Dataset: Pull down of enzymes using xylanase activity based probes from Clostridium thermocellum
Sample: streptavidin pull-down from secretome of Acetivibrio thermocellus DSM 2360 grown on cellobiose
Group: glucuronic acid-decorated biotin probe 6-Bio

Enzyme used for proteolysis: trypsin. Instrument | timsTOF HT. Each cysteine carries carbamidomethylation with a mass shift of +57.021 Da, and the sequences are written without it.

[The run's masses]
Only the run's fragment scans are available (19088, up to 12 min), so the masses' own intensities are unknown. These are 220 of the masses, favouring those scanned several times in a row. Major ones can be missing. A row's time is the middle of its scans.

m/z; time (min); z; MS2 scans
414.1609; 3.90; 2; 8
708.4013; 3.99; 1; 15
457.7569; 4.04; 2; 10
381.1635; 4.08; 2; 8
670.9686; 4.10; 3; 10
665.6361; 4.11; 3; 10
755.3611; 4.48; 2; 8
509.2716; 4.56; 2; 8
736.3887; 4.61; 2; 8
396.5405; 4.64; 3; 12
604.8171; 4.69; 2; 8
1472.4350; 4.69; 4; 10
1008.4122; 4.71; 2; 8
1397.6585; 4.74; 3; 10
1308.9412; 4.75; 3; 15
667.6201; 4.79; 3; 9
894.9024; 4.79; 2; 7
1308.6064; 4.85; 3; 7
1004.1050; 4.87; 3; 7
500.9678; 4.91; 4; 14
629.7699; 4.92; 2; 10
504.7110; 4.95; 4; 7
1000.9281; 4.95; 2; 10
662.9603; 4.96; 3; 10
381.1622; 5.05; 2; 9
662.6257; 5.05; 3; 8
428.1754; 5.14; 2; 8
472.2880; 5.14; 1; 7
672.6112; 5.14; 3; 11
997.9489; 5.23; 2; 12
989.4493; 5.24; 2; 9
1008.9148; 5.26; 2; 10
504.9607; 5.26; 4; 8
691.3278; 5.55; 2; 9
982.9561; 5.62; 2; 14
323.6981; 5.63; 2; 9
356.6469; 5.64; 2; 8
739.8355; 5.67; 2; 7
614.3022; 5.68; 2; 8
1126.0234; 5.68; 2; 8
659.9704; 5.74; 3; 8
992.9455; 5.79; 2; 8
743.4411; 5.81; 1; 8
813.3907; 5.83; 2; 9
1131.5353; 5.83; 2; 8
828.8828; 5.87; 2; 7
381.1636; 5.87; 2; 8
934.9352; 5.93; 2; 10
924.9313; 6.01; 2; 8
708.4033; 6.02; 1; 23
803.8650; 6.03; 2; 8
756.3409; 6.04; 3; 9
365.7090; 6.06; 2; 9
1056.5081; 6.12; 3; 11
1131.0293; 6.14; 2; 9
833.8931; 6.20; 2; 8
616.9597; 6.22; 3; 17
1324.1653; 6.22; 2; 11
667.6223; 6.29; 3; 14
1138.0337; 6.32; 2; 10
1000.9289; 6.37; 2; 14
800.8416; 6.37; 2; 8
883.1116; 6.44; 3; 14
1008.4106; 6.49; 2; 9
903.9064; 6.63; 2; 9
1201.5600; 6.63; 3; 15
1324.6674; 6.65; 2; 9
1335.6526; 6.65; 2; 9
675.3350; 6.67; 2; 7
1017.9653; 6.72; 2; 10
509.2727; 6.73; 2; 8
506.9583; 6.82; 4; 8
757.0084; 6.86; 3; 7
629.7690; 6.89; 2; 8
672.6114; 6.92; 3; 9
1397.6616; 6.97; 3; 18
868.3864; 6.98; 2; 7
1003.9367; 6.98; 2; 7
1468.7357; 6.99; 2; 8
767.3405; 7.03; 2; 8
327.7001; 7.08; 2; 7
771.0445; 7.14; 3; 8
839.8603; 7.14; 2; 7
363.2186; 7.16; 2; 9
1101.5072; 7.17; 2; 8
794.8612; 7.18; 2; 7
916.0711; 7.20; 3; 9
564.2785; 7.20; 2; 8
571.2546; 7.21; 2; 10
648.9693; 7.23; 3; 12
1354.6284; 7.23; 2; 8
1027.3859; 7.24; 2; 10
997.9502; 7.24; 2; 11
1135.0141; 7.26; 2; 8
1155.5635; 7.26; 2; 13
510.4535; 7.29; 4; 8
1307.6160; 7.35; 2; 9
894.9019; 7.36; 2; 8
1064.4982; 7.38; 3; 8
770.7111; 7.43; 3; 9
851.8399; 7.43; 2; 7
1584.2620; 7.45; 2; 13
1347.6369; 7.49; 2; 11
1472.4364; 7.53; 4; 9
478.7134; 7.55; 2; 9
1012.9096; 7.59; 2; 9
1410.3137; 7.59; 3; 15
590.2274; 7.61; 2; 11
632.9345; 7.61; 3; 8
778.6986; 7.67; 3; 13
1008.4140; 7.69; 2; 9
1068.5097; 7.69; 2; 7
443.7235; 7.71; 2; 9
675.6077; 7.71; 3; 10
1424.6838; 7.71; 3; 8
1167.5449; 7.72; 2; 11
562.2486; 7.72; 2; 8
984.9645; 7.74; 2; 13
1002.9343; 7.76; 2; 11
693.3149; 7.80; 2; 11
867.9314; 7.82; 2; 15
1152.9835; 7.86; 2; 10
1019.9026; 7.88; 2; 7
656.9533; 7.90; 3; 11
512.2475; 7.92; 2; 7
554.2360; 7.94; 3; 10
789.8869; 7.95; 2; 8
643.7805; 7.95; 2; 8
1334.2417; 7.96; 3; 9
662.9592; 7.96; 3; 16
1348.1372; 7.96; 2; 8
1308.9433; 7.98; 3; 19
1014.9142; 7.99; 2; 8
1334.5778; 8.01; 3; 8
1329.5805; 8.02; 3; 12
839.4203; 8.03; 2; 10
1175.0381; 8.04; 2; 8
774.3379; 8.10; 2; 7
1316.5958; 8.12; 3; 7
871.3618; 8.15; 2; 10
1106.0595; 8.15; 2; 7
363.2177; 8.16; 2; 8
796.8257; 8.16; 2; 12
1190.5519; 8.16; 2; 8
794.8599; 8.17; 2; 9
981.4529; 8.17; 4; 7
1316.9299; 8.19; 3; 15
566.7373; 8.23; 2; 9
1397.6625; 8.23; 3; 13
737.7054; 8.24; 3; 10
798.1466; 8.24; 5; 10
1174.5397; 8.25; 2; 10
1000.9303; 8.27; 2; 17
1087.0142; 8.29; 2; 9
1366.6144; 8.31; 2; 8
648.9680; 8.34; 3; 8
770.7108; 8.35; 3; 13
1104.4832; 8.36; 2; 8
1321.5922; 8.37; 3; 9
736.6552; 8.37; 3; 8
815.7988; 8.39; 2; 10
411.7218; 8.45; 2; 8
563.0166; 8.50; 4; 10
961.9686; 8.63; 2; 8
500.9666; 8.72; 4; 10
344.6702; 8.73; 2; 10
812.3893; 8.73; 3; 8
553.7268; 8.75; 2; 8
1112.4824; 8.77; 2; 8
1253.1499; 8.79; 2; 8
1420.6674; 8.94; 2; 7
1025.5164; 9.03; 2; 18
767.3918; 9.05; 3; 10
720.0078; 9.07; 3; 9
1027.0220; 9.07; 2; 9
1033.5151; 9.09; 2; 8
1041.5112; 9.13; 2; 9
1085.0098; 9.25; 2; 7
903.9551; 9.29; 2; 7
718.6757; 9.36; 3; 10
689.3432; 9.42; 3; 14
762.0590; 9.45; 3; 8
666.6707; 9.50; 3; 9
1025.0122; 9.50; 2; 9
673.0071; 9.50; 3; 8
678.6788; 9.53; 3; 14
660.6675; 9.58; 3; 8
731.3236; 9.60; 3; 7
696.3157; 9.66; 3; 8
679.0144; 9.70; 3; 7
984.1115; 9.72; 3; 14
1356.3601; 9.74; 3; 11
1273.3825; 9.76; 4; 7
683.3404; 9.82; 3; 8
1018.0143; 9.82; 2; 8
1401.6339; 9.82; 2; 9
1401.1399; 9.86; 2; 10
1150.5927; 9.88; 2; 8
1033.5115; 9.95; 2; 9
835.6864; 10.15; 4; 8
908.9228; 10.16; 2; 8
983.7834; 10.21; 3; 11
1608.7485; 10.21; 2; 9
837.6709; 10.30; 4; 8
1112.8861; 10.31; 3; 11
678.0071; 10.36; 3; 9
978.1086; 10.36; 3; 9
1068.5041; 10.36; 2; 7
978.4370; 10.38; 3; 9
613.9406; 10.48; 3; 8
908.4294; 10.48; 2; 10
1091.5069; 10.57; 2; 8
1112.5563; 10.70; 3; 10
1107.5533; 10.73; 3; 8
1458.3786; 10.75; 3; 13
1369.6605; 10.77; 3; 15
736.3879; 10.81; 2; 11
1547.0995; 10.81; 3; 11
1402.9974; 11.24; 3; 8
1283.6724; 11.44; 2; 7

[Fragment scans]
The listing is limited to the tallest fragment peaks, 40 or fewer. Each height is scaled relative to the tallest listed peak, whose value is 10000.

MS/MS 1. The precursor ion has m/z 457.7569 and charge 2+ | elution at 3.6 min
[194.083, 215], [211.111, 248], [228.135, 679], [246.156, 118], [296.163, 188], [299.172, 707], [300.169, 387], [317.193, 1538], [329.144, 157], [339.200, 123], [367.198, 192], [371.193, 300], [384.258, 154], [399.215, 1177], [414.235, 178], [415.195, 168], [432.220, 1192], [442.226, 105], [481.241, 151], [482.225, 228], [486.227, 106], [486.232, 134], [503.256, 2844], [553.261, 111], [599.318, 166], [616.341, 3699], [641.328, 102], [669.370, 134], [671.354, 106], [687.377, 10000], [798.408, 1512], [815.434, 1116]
Proposed sequence: LNAAVEAAR
Estimated probability: 95%
Source protein: Methyl-accepting chemotaxis sensory transducer (Cthe_0298, A3DC57)
Marked peaks:
ion	m/z
y7	687.377
y6	616.341
y3	317.193
b3	299.172
b2	228.135
y3-NH3	300.169
int(AAVE)	371.193
b2-NH3	211.111
y6-NH3	599.318
y7-H2O	669.370
y2	246.156

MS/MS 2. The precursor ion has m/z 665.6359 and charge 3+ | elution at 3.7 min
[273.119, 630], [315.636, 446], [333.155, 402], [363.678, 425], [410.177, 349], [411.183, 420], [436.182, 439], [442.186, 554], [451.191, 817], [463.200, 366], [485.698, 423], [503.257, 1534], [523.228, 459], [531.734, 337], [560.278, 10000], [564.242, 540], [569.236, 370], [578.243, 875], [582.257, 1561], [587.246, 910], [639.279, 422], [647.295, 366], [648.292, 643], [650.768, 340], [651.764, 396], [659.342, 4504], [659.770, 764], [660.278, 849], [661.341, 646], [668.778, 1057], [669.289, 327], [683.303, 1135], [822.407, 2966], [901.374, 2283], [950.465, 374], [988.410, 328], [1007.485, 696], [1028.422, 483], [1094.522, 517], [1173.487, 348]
Proposed sequence: NAHSATTW[+31.9898]SGQYVGGAEAR
Estimated probability: 90%
Source protein: Streptavidin (P22629, Streptomyces avidinii), a common contaminant
Marked peaks:
ion	m/z
y6	560.278
y7	659.342
y8	822.407
b8	901.374
b6	582.257
y5	503.257
b7	683.303
b12 2+	668.778
b11 2+	587.246
b11-H2O 2+	578.243
b12-H2O 2+ iso1	660.278
b8 2+	451.191
b12-H2O 2+	659.770
y10	1007.485
y12-NH3 2+	648.292
int(SGQ)	273.119
b8-H2O 2+	442.186
b6-H2O	564.242
y11	1094.522
int(SGQY)	436.182
b9-H2O 2+	485.698
b7-H2O 2+	333.155
y9	950.465
b5-H2O	463.200
b4	410.177
b11	1173.487
b9	988.410

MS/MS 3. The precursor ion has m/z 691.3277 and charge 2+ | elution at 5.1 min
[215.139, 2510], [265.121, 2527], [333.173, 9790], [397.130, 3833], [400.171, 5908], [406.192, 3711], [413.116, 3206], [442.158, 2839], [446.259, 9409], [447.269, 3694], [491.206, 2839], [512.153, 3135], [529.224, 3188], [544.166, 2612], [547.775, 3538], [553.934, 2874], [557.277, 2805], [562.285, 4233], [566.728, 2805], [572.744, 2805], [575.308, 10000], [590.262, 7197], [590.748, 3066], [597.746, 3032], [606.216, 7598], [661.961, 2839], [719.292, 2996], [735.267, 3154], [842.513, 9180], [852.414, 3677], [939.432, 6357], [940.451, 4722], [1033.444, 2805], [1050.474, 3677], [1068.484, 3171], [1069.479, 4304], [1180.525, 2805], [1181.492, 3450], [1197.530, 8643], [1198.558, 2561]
Proposed sequence: ALEESNYELEGK
Estimated probability: 99%
Source protein: Keratin, type I cytoskeletal 10 (KRT10, P13645, Homo sapiens) (or a close relative), a common contaminant
Marked peaks:
ion	m/z
y5	575.308
y3	333.173
y4	446.259
y10	1197.530
y10-H2O 2+	590.262
y8	939.432
y7	852.414
y9-H2O	1050.474
y9	1068.484
y10-NH3 2+	590.748

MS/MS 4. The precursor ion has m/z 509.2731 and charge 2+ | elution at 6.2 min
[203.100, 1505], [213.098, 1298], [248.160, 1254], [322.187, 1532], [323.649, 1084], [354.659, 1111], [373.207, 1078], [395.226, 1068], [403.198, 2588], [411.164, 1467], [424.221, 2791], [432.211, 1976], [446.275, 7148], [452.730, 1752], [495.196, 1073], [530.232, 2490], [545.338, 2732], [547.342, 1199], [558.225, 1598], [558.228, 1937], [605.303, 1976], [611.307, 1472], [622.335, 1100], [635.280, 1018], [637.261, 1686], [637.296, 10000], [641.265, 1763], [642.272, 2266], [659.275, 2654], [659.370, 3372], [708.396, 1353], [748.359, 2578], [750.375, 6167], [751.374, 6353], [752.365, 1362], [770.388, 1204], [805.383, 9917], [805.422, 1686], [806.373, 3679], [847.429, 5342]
Proposed sequence: VAPLGEEFR
Estimated probability: 98%
Source protein: Apolipoprotein A-I (APOA1, P15497, Bos taurus), a common contaminant
Marked peaks:
ion	m/z
y5	637.296
y6	750.375
y7	847.429
y7 2+	424.221
y2	322.187

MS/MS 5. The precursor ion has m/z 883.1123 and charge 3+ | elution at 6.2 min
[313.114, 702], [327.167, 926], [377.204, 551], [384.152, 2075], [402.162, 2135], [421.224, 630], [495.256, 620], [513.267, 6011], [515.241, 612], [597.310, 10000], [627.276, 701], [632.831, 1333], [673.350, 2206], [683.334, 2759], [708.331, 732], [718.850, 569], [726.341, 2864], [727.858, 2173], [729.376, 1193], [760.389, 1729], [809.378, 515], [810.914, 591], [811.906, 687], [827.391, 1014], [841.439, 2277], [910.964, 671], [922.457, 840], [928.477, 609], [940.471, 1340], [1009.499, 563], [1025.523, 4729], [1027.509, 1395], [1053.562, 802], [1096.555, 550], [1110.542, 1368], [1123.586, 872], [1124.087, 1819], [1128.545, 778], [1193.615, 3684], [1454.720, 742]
Proposed sequence: DGASAPQVTLSTPSAAPAPSPAPAQETK
Estimated probability: 99%
Source protein: Biotin/lipoyl attachment domain-containing protein (Cthe_0700, A3DDA6)
Marked peaks:
ion	m/z
y12 2+	597.310
y10 2+	513.267
y10	1025.523
y12	1193.615
b8	726.341
y8	841.439
y6	673.350
b5	402.162
b5-H2O	384.152
y23 2+ iso1	1124.087
y16 2+	760.389
b11	1027.509
b12-H2O	1110.542
b10	940.471
y13 2+	632.831
b9	827.391
int(ASAP)	327.167
y23 2+	1123.586
b10-H2O	922.457
b12	1128.545
b16	1454.720
b8-H2O	708.331
b4-H2O	313.114
b7	627.276
y19 2+	910.964
y8 2+	421.224
int(PSAAPA)	495.256
y9	928.477
y17 2+	810.914
b11-H2O	1009.499
y3	377.204
y11	1096.555
b9-H2O	809.378

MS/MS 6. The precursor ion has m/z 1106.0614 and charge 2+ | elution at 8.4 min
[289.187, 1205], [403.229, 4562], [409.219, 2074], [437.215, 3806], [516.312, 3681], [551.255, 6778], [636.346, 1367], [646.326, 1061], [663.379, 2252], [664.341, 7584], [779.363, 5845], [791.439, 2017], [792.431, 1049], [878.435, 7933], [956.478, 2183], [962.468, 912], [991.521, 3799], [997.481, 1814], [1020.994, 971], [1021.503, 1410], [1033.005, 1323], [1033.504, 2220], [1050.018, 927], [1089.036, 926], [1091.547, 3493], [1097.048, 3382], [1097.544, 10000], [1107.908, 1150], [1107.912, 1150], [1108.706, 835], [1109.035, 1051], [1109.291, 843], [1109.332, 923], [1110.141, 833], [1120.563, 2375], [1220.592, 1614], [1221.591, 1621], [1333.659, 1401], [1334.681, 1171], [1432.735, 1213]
Proposed sequence: LGEHNIDVLEGNEQFINAAK
Estimated probability: 99%
Source protein: Trypsin (P00761, Sus scrofa), a common contaminant
Marked peaks:
ion	m/z
parent-NH3 2+	1097.544
b8	878.435
b6	664.341
b5	551.255
b7	779.363
y4	403.229
b4	437.215
b9	991.521
y5	516.312
y10	1091.547
parent-H2O 2+	1097.048
b10	1120.563
y6	663.379
b19 2+ iso1	1033.504
y17 2+	956.478
a4	409.219
y7	791.439
b18 2+	997.481
y11 iso1	1221.591
y11	1220.592
y18 2+ iso1	1021.503
y12	1333.659
a6	636.346
b19 2+	1033.005
y13	1432.735
y3	289.187
b12 2+	646.326
y18 2+	1020.994

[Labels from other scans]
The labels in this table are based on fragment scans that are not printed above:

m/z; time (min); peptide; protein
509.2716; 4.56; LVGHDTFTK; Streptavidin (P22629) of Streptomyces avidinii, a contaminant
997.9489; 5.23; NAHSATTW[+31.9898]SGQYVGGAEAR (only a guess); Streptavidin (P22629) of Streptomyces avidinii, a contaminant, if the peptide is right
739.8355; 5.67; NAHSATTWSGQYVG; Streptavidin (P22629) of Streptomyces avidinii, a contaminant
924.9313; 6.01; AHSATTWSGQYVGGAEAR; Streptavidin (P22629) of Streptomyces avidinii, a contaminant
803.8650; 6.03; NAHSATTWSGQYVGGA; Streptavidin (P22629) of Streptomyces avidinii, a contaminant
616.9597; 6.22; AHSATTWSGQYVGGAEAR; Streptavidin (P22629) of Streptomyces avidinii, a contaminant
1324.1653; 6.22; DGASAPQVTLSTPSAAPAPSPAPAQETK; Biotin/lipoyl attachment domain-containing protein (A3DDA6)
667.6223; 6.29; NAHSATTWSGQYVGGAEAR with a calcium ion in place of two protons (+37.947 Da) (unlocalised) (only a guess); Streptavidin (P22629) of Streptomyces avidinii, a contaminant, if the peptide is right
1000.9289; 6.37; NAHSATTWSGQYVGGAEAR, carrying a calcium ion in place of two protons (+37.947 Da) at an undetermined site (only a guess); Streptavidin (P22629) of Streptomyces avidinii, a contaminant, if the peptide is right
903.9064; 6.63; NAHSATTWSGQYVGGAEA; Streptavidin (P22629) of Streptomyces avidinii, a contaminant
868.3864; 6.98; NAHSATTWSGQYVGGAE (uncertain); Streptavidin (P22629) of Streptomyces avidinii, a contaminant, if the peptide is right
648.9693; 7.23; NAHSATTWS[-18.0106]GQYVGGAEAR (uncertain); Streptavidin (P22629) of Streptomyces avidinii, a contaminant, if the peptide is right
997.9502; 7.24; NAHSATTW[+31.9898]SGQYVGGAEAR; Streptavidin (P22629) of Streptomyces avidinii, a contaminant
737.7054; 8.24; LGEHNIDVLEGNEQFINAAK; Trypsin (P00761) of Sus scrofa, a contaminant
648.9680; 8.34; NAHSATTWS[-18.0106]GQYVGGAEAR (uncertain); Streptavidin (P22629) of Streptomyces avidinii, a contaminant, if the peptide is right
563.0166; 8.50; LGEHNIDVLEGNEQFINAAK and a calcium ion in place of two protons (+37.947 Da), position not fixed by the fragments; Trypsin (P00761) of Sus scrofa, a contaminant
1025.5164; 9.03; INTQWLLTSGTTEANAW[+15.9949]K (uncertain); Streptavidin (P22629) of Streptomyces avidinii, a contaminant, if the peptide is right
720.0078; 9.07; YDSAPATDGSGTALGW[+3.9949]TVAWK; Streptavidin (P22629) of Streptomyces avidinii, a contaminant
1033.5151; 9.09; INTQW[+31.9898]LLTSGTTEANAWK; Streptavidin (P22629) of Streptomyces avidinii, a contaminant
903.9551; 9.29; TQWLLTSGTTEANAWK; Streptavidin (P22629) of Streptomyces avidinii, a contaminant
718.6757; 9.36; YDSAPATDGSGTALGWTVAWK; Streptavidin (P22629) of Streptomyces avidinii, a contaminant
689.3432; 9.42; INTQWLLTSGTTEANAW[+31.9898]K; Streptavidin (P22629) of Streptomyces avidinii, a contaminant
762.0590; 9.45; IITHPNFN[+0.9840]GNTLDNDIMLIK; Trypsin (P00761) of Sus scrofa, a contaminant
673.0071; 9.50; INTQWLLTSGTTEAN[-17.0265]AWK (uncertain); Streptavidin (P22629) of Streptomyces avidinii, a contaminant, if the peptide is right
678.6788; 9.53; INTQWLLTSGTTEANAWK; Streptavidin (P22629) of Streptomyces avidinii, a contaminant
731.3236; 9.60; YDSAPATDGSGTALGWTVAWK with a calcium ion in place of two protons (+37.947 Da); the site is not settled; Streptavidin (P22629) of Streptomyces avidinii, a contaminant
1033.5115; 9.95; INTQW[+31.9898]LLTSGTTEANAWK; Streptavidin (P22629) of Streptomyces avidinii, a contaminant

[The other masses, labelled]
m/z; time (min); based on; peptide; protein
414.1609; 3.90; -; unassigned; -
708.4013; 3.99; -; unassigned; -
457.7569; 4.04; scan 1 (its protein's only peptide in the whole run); LNAAVEAAR; Methyl-accepting chemotaxis sensory transducer (A3DC57) (rests on one peptide)
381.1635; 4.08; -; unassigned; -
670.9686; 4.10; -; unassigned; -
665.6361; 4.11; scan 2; NAHSATTW[+31.9898]SGQYVGGAEAR; Streptavidin (P22629) of Streptomyces avidinii, a contaminant
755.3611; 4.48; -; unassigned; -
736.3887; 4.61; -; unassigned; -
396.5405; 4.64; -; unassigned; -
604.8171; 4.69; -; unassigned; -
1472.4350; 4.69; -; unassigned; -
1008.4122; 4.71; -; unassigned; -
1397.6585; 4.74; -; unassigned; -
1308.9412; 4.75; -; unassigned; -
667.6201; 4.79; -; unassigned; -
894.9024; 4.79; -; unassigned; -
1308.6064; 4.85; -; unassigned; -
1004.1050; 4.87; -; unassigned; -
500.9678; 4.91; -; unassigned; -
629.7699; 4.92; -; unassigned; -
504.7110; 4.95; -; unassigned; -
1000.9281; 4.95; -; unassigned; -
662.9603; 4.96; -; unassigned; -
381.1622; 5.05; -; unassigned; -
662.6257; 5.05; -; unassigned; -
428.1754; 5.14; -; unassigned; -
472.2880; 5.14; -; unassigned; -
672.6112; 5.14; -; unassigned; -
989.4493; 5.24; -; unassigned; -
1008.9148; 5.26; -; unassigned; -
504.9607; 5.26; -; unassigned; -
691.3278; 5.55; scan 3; ALEESNYELEGK; KRT10 of Homo sapiens (or a close relative), a contaminant
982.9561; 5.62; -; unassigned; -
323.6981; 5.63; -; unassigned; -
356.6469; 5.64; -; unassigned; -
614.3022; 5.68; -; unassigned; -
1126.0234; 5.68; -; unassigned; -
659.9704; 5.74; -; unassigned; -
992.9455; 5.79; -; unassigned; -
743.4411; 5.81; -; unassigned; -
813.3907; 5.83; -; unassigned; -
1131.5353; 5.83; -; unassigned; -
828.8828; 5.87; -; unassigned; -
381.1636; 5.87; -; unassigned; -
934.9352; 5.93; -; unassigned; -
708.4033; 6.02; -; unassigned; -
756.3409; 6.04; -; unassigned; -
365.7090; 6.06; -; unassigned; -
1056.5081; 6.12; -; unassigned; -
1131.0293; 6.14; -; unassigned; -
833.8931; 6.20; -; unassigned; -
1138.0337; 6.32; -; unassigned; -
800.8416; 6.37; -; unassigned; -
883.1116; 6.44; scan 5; DGASAPQVTLSTPSAAPAPSPAPAQETK; Biotin/lipoyl attachment domain-containing protein (A3DDA6)
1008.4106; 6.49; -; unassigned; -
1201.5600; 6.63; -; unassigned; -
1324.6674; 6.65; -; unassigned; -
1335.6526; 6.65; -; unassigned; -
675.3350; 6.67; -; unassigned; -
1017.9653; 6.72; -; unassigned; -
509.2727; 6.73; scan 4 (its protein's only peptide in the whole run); VAPLGEEFR; APOA1 of Bos taurus, a contaminant (rests on one peptide)
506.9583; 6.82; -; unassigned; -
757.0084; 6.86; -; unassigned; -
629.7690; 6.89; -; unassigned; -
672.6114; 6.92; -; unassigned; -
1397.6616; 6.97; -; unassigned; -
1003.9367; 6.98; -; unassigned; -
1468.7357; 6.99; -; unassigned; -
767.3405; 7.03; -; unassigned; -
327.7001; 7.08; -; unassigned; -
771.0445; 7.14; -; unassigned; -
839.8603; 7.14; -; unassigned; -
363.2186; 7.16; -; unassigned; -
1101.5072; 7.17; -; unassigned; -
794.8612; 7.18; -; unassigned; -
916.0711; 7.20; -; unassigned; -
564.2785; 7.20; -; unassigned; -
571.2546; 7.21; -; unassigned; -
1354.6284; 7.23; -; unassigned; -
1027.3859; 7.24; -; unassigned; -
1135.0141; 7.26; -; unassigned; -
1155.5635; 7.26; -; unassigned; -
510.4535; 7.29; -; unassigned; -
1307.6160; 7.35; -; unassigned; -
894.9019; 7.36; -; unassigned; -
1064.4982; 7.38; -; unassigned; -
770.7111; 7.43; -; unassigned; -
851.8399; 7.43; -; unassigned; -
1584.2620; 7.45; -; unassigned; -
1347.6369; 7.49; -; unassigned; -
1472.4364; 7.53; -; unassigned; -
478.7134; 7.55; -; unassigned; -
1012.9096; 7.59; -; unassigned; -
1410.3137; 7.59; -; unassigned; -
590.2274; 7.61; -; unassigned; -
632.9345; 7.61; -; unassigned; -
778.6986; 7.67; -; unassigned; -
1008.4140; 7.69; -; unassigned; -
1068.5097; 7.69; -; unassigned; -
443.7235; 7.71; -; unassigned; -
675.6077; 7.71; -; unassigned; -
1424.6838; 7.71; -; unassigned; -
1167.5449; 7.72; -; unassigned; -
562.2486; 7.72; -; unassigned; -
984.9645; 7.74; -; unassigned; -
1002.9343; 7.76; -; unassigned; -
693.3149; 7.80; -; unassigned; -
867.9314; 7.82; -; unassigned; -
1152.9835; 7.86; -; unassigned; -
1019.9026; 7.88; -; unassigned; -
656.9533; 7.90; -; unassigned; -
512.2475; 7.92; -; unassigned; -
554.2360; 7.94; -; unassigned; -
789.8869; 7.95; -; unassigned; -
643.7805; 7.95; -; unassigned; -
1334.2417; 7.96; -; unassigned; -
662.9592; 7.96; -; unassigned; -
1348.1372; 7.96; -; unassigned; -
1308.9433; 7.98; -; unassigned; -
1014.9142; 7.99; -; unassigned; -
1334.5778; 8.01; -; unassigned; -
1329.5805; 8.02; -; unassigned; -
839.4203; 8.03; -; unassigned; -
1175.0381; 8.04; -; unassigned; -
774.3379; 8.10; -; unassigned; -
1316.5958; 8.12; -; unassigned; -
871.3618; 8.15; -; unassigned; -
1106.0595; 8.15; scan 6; LGEHNIDVLEGNEQFINAAK; Trypsin (P00761) of Sus scrofa, a contaminant
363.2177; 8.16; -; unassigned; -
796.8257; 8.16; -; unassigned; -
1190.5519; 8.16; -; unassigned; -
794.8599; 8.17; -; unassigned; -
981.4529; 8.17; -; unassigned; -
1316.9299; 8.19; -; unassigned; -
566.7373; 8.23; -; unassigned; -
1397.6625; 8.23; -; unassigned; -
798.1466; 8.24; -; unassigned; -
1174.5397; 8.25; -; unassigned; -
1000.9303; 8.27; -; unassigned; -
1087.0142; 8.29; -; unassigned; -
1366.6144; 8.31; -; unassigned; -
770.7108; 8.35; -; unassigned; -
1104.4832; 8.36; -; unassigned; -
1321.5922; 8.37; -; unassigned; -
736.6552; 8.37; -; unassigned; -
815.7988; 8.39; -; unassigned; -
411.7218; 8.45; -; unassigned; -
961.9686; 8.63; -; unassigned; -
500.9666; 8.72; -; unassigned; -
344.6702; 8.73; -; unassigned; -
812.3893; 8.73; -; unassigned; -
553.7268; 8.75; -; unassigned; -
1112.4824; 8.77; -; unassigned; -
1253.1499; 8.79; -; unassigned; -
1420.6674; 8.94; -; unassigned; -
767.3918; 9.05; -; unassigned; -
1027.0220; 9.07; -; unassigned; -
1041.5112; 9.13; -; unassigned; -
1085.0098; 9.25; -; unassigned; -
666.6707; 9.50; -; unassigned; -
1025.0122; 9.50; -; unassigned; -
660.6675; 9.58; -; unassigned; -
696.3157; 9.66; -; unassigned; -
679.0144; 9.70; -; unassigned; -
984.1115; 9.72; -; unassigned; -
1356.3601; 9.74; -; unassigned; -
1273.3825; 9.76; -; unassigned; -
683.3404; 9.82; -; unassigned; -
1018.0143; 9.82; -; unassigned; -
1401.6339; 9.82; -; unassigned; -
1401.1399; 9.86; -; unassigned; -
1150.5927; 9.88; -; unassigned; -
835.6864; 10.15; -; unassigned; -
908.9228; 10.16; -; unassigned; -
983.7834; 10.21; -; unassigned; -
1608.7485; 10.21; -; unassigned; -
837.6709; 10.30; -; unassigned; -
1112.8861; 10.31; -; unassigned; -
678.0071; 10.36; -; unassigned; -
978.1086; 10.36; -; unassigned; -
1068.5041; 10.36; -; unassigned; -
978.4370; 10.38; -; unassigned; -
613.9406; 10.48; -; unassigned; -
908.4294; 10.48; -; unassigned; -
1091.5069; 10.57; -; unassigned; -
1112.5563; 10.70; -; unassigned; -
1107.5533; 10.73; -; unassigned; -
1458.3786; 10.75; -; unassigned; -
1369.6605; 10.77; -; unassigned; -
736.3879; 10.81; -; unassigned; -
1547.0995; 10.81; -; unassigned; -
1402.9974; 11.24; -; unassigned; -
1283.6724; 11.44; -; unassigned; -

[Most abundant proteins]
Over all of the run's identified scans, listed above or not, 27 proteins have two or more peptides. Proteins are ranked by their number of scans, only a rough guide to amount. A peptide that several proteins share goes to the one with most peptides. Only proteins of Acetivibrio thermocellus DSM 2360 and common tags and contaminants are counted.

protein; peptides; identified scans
Streptavidin (P22629, Streptomyces avidinii), a common contaminant; 65; 1039
Trypsin (P00761, Sus scrofa), a common contaminant; 31; 231
Keratin, type I cytoskeletal 10 (KRT10, P13645, Homo sapiens), a common contaminant; 27; 106
Keratin, type II cytoskeletal 1 (KRT1, P04264, Homo sapiens), a common contaminant; 34; 87
Keratin, type II cytoskeletal 2 epidermal (KRT2, P35908, Homo sapiens), a common contaminant; 29; 72
Biotin/lipoyl attachment domain-containing protein (Cthe_0700, A3DDA6); 13; 56
Extracellular solute-binding protein family 1 (Cthe_1020, A3DE73); 23; 54
Periplasmic binding protein/LacI transcriptional regulator (Cthe_0393, A3DCF2); 13; 42
Beta-xylanase (Cthe_1838, A3DGI0); 16; 33
Carbohydrate binding family 6 (Cthe_3012, A3DJS9); 19; 24
Lipoprotein (Cthe_1555, A3DFQ2); 11; 16
Keratin, type I cytoskeletal 9 (KRT9, P35527, Homo sapiens), a common contaminant; 9; 15
Endo-1,4-beta-xylanase Z (xynZ, P10478); 10; 12
Beta-xylanase (Cthe_0912, A3DDW7); 7; 10
Beta-xylanase (Cthe_2590, A3DIL1); 5; 5
Copper amine oxidase-like domain-containing protein (Cthe_1912, A3DGQ2); 5; 5
Keratin, type II cytoskeletal 5 (KRT5, P13647, Homo sapiens), a common contaminant; 4; 5
Aldehyde-alcohol dehydrogenase (Cthe_0423, A3DCI2); 4; 5
Ig domain protein (Cthe_2348, A3DHX1); 4; 4
Alcohol dehydrogenase GroES domain protein (Cthe_0388, A3DCE7); 4; 4
NADH dehydrogenase (Quinone) (Cthe_0429, A3DCI8); 3; 3
Flotillin-like protein FloA (floA, A3DDR3); 2; 3
Iron-containing alcohol dehydrogenase (Cthe_0394, A3DCF3); 2; 3
Glyceraldehyde-3-phosphate dehydrogenase (Cthe_0137, A3DBP9); 2; 3
Lipoprotein (Cthe_1828, A3DGH0); 2; 3
Keratin, type II cytoskeletal 6A (KRT6A, P02538, Homo sapiens), a common contaminant; 2; 2
Carbohydrate-binding CenC domain protein (Cthe_2805, A3DJ75); 2; 2